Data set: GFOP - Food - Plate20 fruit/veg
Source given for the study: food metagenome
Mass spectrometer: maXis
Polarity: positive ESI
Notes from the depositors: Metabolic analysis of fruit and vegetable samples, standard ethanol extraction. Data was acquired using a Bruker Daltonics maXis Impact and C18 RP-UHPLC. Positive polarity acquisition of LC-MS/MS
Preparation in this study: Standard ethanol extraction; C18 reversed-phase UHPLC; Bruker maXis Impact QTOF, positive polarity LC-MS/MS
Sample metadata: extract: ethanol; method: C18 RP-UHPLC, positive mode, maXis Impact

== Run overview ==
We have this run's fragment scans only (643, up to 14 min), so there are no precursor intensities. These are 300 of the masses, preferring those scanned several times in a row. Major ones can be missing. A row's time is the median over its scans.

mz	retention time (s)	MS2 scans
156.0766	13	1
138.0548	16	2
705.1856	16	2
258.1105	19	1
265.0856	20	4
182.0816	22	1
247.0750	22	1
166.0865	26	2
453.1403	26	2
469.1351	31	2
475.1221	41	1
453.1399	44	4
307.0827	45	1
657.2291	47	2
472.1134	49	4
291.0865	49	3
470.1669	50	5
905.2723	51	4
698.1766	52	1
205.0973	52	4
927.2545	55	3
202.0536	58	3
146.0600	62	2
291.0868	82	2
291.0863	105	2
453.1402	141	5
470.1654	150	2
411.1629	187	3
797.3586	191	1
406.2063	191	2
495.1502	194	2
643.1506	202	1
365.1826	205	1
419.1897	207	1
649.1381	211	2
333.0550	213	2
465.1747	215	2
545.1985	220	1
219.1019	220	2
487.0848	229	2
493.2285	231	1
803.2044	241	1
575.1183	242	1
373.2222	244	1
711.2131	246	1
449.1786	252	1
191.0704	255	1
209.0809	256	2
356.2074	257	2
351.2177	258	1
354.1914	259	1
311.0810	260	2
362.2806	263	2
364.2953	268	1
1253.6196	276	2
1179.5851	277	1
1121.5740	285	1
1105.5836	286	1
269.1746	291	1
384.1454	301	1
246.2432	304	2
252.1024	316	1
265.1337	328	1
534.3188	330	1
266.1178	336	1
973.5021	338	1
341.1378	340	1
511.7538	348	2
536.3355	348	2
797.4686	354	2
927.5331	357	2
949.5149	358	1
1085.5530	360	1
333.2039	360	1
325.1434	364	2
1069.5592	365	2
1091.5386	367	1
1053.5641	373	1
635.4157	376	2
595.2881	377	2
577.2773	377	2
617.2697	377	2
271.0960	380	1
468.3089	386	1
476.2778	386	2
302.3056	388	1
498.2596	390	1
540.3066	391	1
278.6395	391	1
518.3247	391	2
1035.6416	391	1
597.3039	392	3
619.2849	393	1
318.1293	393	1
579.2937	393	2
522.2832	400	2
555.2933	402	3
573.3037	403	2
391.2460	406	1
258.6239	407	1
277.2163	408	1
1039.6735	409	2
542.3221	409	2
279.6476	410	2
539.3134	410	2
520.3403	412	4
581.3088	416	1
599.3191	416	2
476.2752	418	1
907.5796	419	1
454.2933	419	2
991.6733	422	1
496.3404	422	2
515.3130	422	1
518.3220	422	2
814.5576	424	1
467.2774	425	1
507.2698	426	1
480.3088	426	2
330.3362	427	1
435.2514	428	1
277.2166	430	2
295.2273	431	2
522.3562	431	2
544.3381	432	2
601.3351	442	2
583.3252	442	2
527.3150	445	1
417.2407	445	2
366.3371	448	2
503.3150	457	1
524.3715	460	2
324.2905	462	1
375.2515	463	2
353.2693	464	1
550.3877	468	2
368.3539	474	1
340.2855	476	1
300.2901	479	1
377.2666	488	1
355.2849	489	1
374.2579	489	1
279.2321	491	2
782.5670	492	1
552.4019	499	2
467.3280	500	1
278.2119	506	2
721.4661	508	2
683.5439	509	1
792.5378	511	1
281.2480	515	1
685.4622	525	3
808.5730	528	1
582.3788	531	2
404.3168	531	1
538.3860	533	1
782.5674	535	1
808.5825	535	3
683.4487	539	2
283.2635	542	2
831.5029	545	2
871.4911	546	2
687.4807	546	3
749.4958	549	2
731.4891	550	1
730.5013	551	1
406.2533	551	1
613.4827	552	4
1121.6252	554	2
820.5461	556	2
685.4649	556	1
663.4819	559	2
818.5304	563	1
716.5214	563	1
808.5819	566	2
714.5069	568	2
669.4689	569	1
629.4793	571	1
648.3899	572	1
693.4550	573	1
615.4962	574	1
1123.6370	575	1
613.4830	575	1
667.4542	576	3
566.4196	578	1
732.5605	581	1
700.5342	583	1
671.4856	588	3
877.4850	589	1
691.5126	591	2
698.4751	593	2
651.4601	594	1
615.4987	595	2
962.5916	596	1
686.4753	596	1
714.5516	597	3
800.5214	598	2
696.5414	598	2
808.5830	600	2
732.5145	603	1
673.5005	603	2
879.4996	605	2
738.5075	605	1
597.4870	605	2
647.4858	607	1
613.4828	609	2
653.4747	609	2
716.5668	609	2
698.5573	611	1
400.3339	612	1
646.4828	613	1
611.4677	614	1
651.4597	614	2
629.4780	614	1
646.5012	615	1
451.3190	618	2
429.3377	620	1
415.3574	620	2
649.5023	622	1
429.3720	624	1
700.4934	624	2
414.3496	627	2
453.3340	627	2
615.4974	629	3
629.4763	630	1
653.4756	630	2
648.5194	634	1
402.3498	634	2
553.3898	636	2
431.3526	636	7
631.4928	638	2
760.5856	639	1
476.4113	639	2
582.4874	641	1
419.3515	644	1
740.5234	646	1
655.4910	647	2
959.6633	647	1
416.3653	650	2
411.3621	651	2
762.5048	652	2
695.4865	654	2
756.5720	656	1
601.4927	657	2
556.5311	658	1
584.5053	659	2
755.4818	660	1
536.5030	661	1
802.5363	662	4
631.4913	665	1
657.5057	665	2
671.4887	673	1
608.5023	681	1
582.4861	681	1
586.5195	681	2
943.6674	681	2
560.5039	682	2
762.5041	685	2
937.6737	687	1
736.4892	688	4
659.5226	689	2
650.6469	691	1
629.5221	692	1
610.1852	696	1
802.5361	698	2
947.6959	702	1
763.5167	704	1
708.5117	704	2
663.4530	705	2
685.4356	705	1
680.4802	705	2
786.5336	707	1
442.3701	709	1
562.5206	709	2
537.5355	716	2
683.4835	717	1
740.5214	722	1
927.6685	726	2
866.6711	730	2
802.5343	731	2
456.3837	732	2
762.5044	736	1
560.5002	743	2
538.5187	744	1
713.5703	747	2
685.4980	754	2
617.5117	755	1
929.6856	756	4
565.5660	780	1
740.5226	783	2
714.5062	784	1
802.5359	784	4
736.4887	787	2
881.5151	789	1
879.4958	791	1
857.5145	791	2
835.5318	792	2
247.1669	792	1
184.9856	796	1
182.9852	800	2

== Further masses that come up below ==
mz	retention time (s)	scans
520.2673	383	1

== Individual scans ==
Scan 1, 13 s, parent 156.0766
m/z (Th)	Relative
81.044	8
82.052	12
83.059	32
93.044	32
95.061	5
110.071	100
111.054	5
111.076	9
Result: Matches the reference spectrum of histidine. Formula C6H9N3O2, ion [M+H]+, structure NC(Cc1cnc[nH]1)C(=O)O. Class: Organic acids and derivatives / Carboxylic acids and derivatives.

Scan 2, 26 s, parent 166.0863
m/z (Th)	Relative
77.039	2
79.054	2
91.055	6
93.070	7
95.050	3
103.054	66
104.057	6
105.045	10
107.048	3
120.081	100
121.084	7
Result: C9H11NO2, seen as [M+H]+. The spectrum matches Phenylalanine, c1ccccc1CC(N)C(=O)O (MSI level 2). Belongs to Organic acids and derivatives / Carboxylic acids and derivatives.

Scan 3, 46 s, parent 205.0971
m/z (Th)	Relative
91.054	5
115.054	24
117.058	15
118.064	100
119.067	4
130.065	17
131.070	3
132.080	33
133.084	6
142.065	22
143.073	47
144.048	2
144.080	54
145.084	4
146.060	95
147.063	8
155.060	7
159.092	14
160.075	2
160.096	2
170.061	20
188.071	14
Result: Neutral formula C11H12N2O2 ([M+H]+); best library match Tryptophan, SMILES NC(Cc1c[nH]c2ccccc12)C(=O)O.

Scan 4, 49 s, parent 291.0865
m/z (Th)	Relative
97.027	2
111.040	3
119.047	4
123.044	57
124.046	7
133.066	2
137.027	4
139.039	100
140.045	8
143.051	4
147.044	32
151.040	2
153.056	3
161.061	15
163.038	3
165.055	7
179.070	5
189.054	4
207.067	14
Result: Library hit: epicatechin; C15H14O6; [M+H]+; c1(O)cc(O)cc2c1CC(O)C(c1ccc(O)c(O)c1)O2. Could also be 3`,4,4`,5,7-Pentahydroxyflavan (Oc1cc(O)c2c(c1)OC(c1ccc(O)c(O)c1)CC2O).

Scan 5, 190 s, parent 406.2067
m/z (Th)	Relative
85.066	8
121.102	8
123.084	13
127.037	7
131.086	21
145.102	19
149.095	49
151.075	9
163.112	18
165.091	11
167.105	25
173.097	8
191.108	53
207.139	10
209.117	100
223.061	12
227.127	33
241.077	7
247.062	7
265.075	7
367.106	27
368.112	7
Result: [M+NH4]+ of C18H28O9; probably 12:4+3O fatty acyl hexoside, O=C(O)CC1CCC(=O)C1CC=CCCOC1OC(CO)C(O)C(O)C1O or a near isomer. Likely class: Fatty Acyls.
Ranked candidates for C18H28O9 [M+NH4]+:
- 12:4+3O fatty acyl hexoside, O=C(O)CC1CCC(=O)C1CC=CCCOC1OC(CO)C(O)C(O)C1O (11%)
- CC=CC(CC1C(=O)CCC1CC(=O)O)OC1OC(CO)C(O)C(O)C1O (6%)
- beta-Glucopyranosyl-11-hydroxyjasmonic acid, CC(C=CCC1C(=O)CCC1CC(=O)O)OC1OC(CO)C(O)C(O)C1O (4%)
- O=C(O)CC1CCC(=O)C1CC=CCCOC1C(CO)OC(O)C(O)C1O (3%)
- something else (76%)

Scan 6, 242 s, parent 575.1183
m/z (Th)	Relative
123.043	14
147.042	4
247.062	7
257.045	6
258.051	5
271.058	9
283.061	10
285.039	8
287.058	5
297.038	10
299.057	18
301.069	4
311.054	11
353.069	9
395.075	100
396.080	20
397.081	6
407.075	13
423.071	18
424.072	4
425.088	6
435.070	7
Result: C30H22O12, [M+H]+: c1cc(C2Oc3c(c(O)cc4c3C3(C(=O)O4)c4c(O)cc(O)cc4OC3c3ccc(O)c(O)c3)CC2O)cc(O)c1O or an isomer (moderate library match). Class: 2-arylbenzofuran flavonoids.

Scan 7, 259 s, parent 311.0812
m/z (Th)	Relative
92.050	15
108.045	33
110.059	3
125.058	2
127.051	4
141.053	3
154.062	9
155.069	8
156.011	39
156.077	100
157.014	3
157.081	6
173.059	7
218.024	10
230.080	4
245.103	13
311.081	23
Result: [M+H]+ of C12H14N4O4S, probably Sulfadimethoxine, COc1cc(NS(=O)(=O)c2ccc(N)cc2)nc(OC)n1. Likely class: Benzene and substituted derivatives.
Ranked candidates for C12H14N4O4S [M+H]+:
- Sulfadimethoxine, COc1cc(NS(=O)(=O)c2ccc(N)cc2)nc(OC)n1 (79%)
- sulphamoprine, COc1cc(OC)nc(NS(=O)(=O)c2ccc(N)cc2)n1 (9%)
- Sulfadoxine, COc1ncnc(NS(=O)(=O)c2ccc(N)cc2)c1OC (5%)
- something else (7%)

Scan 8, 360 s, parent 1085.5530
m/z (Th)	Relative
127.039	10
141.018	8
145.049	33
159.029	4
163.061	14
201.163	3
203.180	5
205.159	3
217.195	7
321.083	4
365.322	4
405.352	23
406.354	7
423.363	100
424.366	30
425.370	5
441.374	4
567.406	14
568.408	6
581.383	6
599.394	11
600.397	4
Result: [M+H]+ of C54H84O22; probably CC1=C(O)C(=O)CC(OC2CC(C)(C)CC3C4=CCC5C6(C)CCC(OC7OC(C(=O)O)C(O)C(O)C7OC7OC(CO)C(O)C(O)C7OC7OC(CO)C(O)C(O)C7O)C(C)(CO)C6CCC5(C)C4(C)CCC23C)O1 or a near isomer. Likely class: Prenol lipids.

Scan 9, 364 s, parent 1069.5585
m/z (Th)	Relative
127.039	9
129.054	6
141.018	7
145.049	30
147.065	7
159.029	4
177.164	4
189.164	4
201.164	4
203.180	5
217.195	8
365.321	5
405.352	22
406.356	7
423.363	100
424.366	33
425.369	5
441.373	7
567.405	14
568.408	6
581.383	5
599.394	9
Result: [M+H]+ of C54H84O21; probably Soyasaponin bg, CC1=C(O)C(=O)CC(OC2CC(C)(C)CC3C4=CCC5C6(C)CCC(OC7OC(C(=O)O)C(O)C(O)C7OC7OC(CO)C(O)C(O)C7OC7OC(C)C(O)C(O)C7O)C(C)(CO)C6CCC5(C)C4(C)CCC23C)O1 or a near isomer.

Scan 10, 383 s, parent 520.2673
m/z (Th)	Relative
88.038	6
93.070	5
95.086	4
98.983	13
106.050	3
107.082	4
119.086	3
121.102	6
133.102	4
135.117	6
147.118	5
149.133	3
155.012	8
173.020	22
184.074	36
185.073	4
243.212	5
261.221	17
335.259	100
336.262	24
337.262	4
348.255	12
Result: Likely the lipid LPS 18:3 (C24H42NO9P, [M+H]+).

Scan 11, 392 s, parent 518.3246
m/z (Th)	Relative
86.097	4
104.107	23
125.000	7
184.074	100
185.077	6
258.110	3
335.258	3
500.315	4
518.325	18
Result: [M+H]+ of LPC 18:3, C26H48NO7P (rule-based lipid annotation).

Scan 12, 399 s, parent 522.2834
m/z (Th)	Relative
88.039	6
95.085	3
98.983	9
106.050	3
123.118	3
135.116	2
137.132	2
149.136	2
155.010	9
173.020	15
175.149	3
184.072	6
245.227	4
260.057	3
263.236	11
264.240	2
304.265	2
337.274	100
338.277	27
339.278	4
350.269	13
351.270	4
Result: Likely the lipid LPS 18:2 (C24H44NO9P, [M+H]+).

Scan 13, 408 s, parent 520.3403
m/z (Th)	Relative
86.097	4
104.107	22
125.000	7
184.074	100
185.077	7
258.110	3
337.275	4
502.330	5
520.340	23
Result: Level 3: LPC 18:2 | C26H50NO7P | [M+H]+.

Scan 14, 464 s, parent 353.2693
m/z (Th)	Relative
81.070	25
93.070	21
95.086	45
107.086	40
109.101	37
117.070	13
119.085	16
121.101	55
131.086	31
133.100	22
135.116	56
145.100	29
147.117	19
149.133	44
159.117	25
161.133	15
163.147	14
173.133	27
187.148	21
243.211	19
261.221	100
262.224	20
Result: Tentatively the lipid MG 18:3 (C21H36O4, [M+H]+).

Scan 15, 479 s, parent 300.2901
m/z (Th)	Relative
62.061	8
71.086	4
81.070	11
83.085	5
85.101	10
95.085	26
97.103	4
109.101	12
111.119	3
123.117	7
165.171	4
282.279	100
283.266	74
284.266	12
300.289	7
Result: Mass differences fit H2O to 282.279. [M+H]+ of C18H37NO2; probably Palmitoylethanolamide, CCCCCCCCCCCCCCCC(=O)NCCO or a near isomer. Likely class: Organonitrogen compounds.

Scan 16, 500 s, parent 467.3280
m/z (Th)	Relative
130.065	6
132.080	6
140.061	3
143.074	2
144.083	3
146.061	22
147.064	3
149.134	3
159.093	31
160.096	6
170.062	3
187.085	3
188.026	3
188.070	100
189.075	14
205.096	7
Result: [M+H]+ of FA 18:2 amide of tryptophan, C29H42N2O3; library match, given at the level the spectrum supports.

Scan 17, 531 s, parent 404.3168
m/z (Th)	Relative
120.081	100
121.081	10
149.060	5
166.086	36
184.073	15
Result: [M+H]+ of C25H41NO3; probably Phe-C16:0, CCCCCCCCCCCCCCCC(=O)NC(Cc1ccccc1)C(=O)O or a near isomer. Likely class: Carboxylic acids and derivatives.

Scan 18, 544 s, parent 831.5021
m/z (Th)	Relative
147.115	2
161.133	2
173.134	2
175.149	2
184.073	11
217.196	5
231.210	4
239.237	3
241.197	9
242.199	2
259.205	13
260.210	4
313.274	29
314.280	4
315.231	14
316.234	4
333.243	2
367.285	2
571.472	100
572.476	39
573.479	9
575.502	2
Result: Tentatively the lipid PI 34:4 (C43H75O13P, [M+H]+).

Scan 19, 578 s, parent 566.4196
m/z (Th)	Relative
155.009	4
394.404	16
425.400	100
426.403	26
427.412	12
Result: [M+H]+ of LPE 24:0, C29H60NO7P (rule-based lipid annotation).

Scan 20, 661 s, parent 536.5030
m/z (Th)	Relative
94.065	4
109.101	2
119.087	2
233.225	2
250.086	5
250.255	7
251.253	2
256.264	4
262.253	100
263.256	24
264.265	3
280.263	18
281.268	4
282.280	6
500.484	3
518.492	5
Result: Tentatively the lipid Cer 34:2;O2 (C34H65NO3, [M+H]+).

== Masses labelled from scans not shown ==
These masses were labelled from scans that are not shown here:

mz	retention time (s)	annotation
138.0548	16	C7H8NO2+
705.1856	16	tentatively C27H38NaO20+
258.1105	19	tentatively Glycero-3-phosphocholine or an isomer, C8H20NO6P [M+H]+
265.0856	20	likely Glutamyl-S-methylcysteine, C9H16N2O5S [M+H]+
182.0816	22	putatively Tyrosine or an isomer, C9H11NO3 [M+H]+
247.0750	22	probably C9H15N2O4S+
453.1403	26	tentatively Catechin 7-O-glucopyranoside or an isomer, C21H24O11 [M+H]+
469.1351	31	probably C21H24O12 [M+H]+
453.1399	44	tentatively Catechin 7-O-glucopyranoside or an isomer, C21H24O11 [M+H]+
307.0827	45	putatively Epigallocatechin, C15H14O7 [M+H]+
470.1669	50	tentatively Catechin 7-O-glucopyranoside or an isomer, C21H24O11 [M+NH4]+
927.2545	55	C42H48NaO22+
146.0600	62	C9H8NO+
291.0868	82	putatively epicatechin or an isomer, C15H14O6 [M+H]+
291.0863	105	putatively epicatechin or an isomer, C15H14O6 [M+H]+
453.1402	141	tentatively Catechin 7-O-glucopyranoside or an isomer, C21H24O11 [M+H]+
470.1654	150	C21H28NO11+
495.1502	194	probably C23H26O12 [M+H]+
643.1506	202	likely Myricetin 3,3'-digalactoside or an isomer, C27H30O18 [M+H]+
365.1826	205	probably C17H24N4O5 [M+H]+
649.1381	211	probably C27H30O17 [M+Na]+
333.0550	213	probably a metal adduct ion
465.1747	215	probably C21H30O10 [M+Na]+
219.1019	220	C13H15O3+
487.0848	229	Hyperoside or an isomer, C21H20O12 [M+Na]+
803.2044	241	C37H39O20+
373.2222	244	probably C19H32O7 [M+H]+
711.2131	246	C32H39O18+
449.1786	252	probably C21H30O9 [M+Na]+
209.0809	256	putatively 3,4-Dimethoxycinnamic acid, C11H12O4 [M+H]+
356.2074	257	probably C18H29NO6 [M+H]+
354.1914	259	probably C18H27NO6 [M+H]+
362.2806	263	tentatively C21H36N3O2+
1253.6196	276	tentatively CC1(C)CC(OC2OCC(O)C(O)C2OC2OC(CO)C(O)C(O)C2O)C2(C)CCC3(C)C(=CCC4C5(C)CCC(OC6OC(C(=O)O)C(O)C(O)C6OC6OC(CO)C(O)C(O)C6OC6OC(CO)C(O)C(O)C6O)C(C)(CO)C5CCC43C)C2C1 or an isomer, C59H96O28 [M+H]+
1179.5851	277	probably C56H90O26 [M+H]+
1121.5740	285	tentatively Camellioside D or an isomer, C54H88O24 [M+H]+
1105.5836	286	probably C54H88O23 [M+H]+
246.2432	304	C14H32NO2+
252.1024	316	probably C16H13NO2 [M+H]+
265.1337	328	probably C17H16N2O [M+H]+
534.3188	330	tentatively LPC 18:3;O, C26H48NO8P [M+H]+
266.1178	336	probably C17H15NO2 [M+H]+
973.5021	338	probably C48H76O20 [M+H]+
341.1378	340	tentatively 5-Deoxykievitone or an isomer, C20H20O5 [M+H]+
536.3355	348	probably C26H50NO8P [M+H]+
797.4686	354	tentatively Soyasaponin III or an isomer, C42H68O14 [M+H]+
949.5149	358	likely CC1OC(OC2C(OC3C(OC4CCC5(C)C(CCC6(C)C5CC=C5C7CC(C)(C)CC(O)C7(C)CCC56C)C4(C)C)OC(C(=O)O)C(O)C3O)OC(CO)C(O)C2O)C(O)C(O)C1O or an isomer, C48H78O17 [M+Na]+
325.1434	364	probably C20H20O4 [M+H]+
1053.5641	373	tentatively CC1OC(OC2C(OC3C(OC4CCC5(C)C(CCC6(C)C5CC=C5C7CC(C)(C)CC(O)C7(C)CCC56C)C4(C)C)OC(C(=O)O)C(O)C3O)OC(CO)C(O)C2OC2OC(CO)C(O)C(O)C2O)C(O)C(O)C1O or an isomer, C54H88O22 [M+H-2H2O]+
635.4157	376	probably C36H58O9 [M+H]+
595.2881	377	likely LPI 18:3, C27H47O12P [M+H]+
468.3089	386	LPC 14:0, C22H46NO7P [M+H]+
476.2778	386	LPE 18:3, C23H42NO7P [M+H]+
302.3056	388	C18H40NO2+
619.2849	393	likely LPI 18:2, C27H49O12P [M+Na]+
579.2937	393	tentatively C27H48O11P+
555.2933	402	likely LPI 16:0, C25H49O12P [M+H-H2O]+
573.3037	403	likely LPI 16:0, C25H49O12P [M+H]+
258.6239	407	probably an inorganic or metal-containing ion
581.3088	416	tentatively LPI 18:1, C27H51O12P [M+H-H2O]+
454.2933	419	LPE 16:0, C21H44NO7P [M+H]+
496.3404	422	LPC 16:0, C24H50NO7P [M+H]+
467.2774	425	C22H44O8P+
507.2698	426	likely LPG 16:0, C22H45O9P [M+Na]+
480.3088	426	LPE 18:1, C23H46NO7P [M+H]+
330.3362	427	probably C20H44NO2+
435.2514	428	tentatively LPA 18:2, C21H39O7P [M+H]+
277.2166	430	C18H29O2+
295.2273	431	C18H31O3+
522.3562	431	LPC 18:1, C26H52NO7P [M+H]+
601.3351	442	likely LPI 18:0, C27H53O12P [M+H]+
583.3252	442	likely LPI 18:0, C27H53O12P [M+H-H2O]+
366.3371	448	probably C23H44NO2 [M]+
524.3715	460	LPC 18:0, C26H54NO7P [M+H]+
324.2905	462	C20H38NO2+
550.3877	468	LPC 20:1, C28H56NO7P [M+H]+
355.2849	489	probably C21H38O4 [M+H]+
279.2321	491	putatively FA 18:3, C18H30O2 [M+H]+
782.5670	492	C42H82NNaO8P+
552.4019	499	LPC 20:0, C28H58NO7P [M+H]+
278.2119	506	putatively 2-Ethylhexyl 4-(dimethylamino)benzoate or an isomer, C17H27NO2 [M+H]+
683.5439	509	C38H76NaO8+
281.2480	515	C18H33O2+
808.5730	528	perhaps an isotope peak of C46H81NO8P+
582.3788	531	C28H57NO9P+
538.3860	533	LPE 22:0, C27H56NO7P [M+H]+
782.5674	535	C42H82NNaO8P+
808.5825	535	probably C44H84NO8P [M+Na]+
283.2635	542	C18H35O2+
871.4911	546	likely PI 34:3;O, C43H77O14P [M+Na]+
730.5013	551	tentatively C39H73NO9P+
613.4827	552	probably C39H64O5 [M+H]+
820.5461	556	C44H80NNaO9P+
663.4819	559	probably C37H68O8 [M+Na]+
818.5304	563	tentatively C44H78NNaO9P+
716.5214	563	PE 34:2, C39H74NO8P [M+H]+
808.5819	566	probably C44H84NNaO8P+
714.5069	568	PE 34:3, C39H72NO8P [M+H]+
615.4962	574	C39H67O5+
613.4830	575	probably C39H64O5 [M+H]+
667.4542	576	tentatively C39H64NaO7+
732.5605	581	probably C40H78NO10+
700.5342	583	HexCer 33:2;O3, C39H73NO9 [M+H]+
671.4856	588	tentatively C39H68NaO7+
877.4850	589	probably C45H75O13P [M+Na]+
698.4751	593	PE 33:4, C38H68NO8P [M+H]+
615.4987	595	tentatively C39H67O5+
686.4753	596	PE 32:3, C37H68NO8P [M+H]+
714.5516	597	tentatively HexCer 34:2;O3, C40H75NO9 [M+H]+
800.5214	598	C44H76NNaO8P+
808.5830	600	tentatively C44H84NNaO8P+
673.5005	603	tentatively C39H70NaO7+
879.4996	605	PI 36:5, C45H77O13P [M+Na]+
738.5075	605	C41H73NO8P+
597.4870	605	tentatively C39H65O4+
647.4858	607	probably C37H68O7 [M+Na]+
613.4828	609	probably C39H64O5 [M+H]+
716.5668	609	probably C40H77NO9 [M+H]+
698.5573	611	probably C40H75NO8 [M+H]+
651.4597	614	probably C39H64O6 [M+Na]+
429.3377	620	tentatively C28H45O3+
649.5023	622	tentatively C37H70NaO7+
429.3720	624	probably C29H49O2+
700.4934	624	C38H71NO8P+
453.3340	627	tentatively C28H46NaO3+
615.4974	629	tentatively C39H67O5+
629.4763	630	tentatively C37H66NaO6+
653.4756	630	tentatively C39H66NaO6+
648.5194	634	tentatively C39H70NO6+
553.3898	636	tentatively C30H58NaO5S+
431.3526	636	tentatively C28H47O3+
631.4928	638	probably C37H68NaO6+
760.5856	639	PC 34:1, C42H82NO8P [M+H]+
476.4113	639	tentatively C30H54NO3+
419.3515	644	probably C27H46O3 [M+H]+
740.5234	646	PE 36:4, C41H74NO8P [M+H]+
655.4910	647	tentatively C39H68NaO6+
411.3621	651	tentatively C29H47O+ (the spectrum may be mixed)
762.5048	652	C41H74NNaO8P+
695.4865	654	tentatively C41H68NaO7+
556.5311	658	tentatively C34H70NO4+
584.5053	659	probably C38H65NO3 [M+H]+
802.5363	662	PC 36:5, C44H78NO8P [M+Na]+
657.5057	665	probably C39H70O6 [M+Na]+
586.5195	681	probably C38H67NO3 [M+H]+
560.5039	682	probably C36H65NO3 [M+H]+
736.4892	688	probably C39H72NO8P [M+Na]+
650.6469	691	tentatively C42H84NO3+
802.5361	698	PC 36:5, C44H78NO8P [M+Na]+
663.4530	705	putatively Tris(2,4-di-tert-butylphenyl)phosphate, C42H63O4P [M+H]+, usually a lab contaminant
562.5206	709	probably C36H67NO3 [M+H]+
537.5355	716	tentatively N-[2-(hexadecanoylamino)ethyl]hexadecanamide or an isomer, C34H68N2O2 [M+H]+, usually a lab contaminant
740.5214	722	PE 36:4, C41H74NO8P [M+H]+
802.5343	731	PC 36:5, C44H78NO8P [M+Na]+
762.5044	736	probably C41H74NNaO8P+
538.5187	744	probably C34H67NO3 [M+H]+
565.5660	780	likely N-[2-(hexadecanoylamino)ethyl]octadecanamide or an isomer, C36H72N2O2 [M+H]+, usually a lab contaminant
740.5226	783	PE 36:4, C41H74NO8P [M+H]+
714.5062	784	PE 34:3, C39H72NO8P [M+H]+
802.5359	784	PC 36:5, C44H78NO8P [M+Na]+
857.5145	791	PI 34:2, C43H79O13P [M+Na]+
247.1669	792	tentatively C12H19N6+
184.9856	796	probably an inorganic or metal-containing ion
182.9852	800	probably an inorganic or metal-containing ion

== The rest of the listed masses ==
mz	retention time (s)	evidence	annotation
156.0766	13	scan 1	putatively histidine, C6H9N3O2 [M+H]+
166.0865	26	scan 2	putatively Phenylalanine, C9H11NO2 [M+H]+
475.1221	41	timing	probably [M+Na]+ of the molecule that gives 453.1399 (tentatively Catechin 7-O-glucopyranoside or an isomer)
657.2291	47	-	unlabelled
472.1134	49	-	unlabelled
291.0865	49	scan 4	putatively epicatechin or an isomer, C15H14O6 [M+H]+
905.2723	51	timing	probably [2M+H]+ of the molecule that gives 470.1669 (tentatively Catechin 7-O-glucopyranoside or an isomer)
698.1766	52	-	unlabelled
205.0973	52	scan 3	putatively Tryptophan, C11H12N2O2 [M+H]+
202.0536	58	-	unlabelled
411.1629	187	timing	probably [M+Na]+ of the molecule that gives 406.2063 (likely 12:4+3O fatty acyl hexoside or an isomer)
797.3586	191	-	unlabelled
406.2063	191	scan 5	likely 12:4+3O fatty acyl hexoside or an isomer, C18H28O9 [M+NH4]+
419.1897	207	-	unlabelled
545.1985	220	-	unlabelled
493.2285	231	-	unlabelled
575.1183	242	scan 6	tentatively O=C1Oc2cc(O)c3c(c2C12c1c(O)cc(O)cc1OC2c1ccc(O)c(O)c1)OC(c1ccc(O)c(O)c1)C(O)C3 or an isomer, C30H22O12 [M+H]+
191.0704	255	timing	probably [M+H-H2O]+ of the molecule that gives 209.0809 (putatively 3,4-Dimethoxycinnamic acid)
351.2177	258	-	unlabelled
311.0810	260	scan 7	likely Sulfadimethoxine, C12H14N4O4S [M+H]+, often an added standard
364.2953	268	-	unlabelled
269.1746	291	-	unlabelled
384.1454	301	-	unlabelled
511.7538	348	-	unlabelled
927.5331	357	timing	probably [M+H]+ of the molecule that gives 949.5149 (C48H78O17)
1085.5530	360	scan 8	likely CC1=C(O)C(=O)CC(OC2CC(C)(C)CC3C4=CCC5C6(C)CCC(OC7OC(C(=O)O)C(O)C(O)C7OC7OC(CO)C(O)C(O)C7OC7OC(CO)C(O)C(O)C7O)C(C)(CO)C6CCC5(C)C4(C)CCC23C)O1 or an isomer, C54H84O22 [M+H]+
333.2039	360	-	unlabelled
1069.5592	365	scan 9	likely Soyasaponin bg or an isomer, C54H84O21 [M+H]+
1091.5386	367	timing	probably [M+Na]+ of the molecule that gives 1069.5592 (likely Soyasaponin bg or an isomer)
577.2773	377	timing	probably [M+H-H2O]+ of the molecule that gives 595.2881 (likely LPI 18:3)
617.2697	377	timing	probably [M+Na]+ of the molecule that gives 595.2881 (likely LPI 18:3)
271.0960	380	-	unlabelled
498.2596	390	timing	probably [M+Na]+ of the molecule that gives 476.2778 (LPE 18:3)
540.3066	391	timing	probably [M+Na]+ of the molecule that gives 518.3247 (LPC 18:3)
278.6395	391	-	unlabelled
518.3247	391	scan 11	LPC 18:3, C26H48NO7P [M+H]+
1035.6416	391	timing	probably [2M+H]+ of the molecule that gives 518.3247 (LPC 18:3)
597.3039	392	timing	probably [M+H]+ of the molecule that gives 619.2849 (likely LPI 18:2)
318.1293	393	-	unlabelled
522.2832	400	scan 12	likely LPS 18:2, C24H44NO9P [M+H]+
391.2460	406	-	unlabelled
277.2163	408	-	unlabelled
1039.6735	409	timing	probably [2M+H]+ of the molecule that gives 520.3403 (LPC 18:2)
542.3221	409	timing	probably [M+Na]+ of the molecule that gives 520.3403 (LPC 18:2)
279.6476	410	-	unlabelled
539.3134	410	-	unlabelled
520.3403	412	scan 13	LPC 18:2, C26H50NO7P [M+H]+
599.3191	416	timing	probably [M+H]+ of the molecule that gives 581.3088 (tentatively LPI 18:1)
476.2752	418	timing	probably [M+Na]+ of the molecule that gives 454.2933 (LPE 16:0)
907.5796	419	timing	probably [2M+H]+ of the molecule that gives 454.2933 (LPE 16:0)
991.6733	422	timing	probably [2M+H]+ of the molecule that gives 496.3404 (LPC 16:0)
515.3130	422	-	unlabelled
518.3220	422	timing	probably [M+Na]+ of the molecule that gives 496.3404 (LPC 16:0)
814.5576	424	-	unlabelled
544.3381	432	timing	probably [M+Na]+ of the molecule that gives 522.3562 (LPC 18:1)
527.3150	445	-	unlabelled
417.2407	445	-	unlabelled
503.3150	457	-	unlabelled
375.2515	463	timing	probably [M+Na]+ of the molecule that gives 353.2693 (tentatively MG 18:3)
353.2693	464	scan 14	tentatively MG 18:3, C21H36O4 [M+H]+
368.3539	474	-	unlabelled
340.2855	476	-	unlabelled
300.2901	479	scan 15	likely Palmitoylethanolamide or an isomer, C18H37NO2 [M+H]+
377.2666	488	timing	probably [M+Na]+ of the molecule that gives 355.2849 (C21H38O4)
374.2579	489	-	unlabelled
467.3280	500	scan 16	putatively FA 18:2 amide of tryptophan, C29H42N2O3 [M+H]+
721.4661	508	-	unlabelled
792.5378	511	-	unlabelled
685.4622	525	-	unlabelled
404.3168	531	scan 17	likely Phe-C16:0 or an isomer, C25H41NO3 [M+H]+
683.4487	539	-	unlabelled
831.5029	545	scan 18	tentatively PI 34:4, C43H75O13P [M+H]+
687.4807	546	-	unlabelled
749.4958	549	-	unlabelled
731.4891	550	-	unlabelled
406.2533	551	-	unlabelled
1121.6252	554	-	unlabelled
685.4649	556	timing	probably [M+2Na-H]+ of the molecule that gives 663.4819 (C37H68O8)
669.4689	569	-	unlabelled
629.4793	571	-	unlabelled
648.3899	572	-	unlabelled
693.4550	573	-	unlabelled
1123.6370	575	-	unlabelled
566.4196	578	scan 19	LPE 24:0, C29H60NO7P [M+H]+
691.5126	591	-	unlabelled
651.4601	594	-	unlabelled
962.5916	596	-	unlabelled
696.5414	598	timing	probably [M+H-H2O]+ of the molecule that gives 714.5516 (tentatively HexCer 34:2;O3)
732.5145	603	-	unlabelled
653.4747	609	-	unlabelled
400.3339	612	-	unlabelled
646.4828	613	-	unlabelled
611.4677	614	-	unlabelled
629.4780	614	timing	probably [M+H]+ of the molecule that gives 651.4597 (C39H64O6)
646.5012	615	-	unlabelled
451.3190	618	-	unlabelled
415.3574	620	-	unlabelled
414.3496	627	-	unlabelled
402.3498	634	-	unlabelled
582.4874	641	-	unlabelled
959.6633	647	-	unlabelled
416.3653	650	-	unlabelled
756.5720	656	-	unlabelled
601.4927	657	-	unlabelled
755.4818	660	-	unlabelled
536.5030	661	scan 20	tentatively Cer 34:2;O2, C34H65NO3 [M+H]+
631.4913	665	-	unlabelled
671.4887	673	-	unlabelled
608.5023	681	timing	probably [M+Na]+ of the molecule that gives 586.5195 (C38H67NO3)
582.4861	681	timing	probably [M+Na]+ of the molecule that gives 560.5039 (C36H65NO3)
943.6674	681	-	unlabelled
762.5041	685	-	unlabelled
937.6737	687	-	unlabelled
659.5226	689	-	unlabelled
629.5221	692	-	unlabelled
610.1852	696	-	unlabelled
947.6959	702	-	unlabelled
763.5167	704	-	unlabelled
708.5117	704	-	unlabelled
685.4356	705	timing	probably [M+Na]+ of the molecule that gives 663.4530 (putatively Tris(2,4-di-tert-butylphenyl)phosphate), usually a lab contaminant
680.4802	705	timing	probably [M+NH4]+ of the molecule that gives 663.4530 (putatively Tris(2,4-di-tert-butylphenyl)phosphate), usually a lab contaminant
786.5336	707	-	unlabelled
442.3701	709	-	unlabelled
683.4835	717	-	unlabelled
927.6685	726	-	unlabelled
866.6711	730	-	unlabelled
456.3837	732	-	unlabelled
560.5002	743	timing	probably [M+Na]+ of the molecule that gives 538.5187 (C34H67NO3)
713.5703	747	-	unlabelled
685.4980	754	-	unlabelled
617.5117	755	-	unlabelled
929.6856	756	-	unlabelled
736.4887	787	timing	probably [M+Na]+ of the molecule that gives 714.5062 (PE 34:3)
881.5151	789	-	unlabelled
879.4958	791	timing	probably [M+2Na-H]+ of the molecule that gives 857.5145 (PI 34:2)
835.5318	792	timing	probably [M+H]+ of the molecule that gives 857.5145 (PI 34:2)
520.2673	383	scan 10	likely LPS 18:3, C24H42NO9P [M+H]+

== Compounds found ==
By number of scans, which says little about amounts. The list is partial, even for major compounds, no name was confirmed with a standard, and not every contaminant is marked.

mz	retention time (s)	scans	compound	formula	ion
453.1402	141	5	tentatively Catechin 7-O-glucopyranoside or an isomer	C21H24O11	[M+H]+
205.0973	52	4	putatively Tryptophan	C11H12N2O2	[M+H]+
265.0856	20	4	likely Glutamyl-S-methylcysteine	C9H16N2O5S	[M+H]+
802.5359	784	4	PC 36:5	C44H78NO8P	[M+Na]+
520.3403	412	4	LPC 18:2	C26H50NO7P	[M+H]+
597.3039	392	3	likely LPI 18:2	C27H49O12P	probably [M+H]+
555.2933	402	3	likely LPI 16:0	C25H49O12P	[M+H-H2O]+
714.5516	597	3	tentatively HexCer 34:2;O3	C40H75NO9	[M+H]+
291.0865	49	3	putatively epicatechin or an isomer	C15H14O6	[M+H]+
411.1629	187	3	likely 12:4+3O fatty acyl hexoside or an isomer	C18H28O9	probably [M+Na]+
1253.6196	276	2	tentatively CC1(C)CC(OC2OCC(O)C(O)C2OC2OC(CO)C(O)C(O)C2O)C2(C)CCC3(C)C(=CCC4C5(C)CCC(OC6OC(C(=O)O)C(O)C(O)C6OC6OC(CO)C(O)C(O)C6OC6OC(CO)C(O)C(O)C6O)C(C)(CO)C5CCC43C)C2C1 or an isomer	C59H96O28	[M+H]+
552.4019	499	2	LPC 20:0	C28H58NO7P	[M+H]+
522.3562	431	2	LPC 18:1	C26H52NO7P	[M+H]+
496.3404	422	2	LPC 16:0	C24H50NO7P	[M+H]+
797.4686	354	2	tentatively Soyasaponin III or an isomer	C42H68O14	[M+H]+
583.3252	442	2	likely LPI 18:0	C27H53O12P	[M+H-H2O]+
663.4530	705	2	putatively Tris(2,4-di-tert-butylphenyl)phosphate, usually a lab contaminant	C42H63O4P	[M+H]+
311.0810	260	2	likely Sulfadimethoxine, often an added standard	C12H14N4O4S	[M+H]+
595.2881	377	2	likely LPI 18:3	C27H47O12P	[M+H]+
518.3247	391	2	LPC 18:3	C26H48NO7P	[M+H]+
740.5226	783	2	PE 36:4	C41H74NO8P	[M+H]+
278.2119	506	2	putatively 2-Ethylhexyl 4-(dimethylamino)benzoate or an isomer	C17H27NO2	[M+H]+
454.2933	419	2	LPE 16:0	C21H44NO7P	[M+H]+
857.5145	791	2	PI 34:2	C43H79O13P	[M+Na]+
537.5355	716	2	tentatively N-[2-(hexadecanoylamino)ethyl]hexadecanamide or an isomer, usually a lab contaminant	C34H68N2O2	[M+H]+
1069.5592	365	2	likely Soyasaponin bg or an isomer	C54H84O21	[M+H]+
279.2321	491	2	putatively FA 18:3	C18H30O2	[M+H]+
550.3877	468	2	LPC 20:1	C28H56NO7P	[M+H]+
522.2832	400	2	likely LPS 18:2	C24H44NO9P	[M+H]+
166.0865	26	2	putatively Phenylalanine	C9H11NO2	[M+H]+
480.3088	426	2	LPE 18:1	C23H46NO7P	[M+H]+
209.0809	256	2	putatively 3,4-Dimethoxycinnamic acid	C11H12O4	[M+H]+
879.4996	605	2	PI 36:5	C45H77O13P	[M+Na]+
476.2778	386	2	LPE 18:3	C23H42NO7P	[M+H]+
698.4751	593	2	PE 33:4	C38H68NO8P	[M+H]+
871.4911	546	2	likely PI 34:3;O	C43H77O14P	[M+Na]+
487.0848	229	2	Hyperoside or an isomer	C21H20O12	[M+Na]+
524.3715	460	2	LPC 18:0	C26H54NO7P	[M+H]+
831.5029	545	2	tentatively PI 34:4	C43H75O13P	[M+H]+
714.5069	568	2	PE 34:3	C39H72NO8P	[M+H]+
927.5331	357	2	likely CC1OC(OC2C(OC3C(OC4CCC5(C)C(CCC6(C)C5CC=C5C7CC(C)(C)CC(O)C7(C)CCC56C)C4(C)C)OC(C(=O)O)C(O)C3O)OC(CO)C(O)C2O)C(O)C(O)C1O or an isomer	C48H78O17	probably [M+H]+
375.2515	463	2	tentatively MG 18:3	C21H36O4	probably [M+Na]+
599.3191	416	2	tentatively LPI 18:1	C27H51O12P	probably [M+H]+
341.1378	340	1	tentatively 5-Deoxykievitone or an isomer	C20H20O5	[M+H]+
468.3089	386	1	LPC 14:0	C22H46NO7P	[M+H]+
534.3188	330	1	tentatively LPC 18:3;O	C26H48NO8P	[M+H]+
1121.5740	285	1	tentatively Camellioside D or an isomer	C54H88O24	[M+H]+
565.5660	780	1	likely N-[2-(hexadecanoylamino)ethyl]octadecanamide or an isomer, usually a lab contaminant	C36H72N2O2	[M+H]+
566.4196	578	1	LPE 24:0	C29H60NO7P	[M+H]+
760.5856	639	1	PC 34:1	C42H82NO8P	[M+H]+
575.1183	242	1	tentatively O=C1Oc2cc(O)c3c(c2C12c1c(O)cc(O)cc1OC2c1ccc(O)c(O)c1)OC(c1ccc(O)c(O)c1)C(O)C3 or an isomer	C30H22O12	[M+H]+
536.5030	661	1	tentatively Cer 34:2;O2	C34H65NO3	[M+H]+
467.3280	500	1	putatively FA 18:2 amide of tryptophan	C29H42N2O3	[M+H]+
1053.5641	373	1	tentatively CC1OC(OC2C(OC3C(OC4CCC5(C)C(CCC6(C)C5CC=C5C7CC(C)(C)CC(O)C7(C)CCC56C)C4(C)C)OC(C(=O)O)C(O)C3O)OC(CO)C(O)C2OC2OC(CO)C(O)C(O)C2O)C(O)C(O)C1O or an isomer	C54H88O22	[M+H-2H2O]+
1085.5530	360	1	likely CC1=C(O)C(=O)CC(OC2CC(C)(C)CC3C4=CCC5C6(C)CCC(OC7OC(C(=O)O)C(O)C(O)C7OC7OC(CO)C(O)C(O)C7OC7OC(CO)C(O)C(O)C7O)C(C)(CO)C6CCC5(C)C4(C)CCC23C)O1 or an isomer	C54H84O22	[M+H]+
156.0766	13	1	putatively histidine	C6H9N3O2	[M+H]+
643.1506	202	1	likely Myricetin 3,3'-digalactoside or an isomer	C27H30O18	[M+H]+
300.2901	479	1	likely Palmitoylethanolamide or an isomer	C18H37NO2	[M+H]+
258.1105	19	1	tentatively Glycero-3-phosphocholine or an isomer	C8H20NO6P	[M+H]+
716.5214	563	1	PE 34:2	C39H74NO8P	[M+H]+
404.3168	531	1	likely Phe-C16:0 or an isomer	C25H41NO3	[M+H]+
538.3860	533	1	LPE 22:0	C27H56NO7P	[M+H]+
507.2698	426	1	likely LPG 16:0	C22H45O9P	[M+Na]+
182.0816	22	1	putatively Tyrosine or an isomer	C9H11NO3	[M+H]+
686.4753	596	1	PE 32:3	C37H68NO8P	[M+H]+
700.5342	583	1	HexCer 33:2;O3	C39H73NO9	[M+H]+
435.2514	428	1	tentatively LPA 18:2	C21H39O7P	[M+H]+
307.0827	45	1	putatively Epigallocatechin	C15H14O7	[M+H]+
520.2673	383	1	likely LPS 18:3	C24H42NO9P	[M+H]+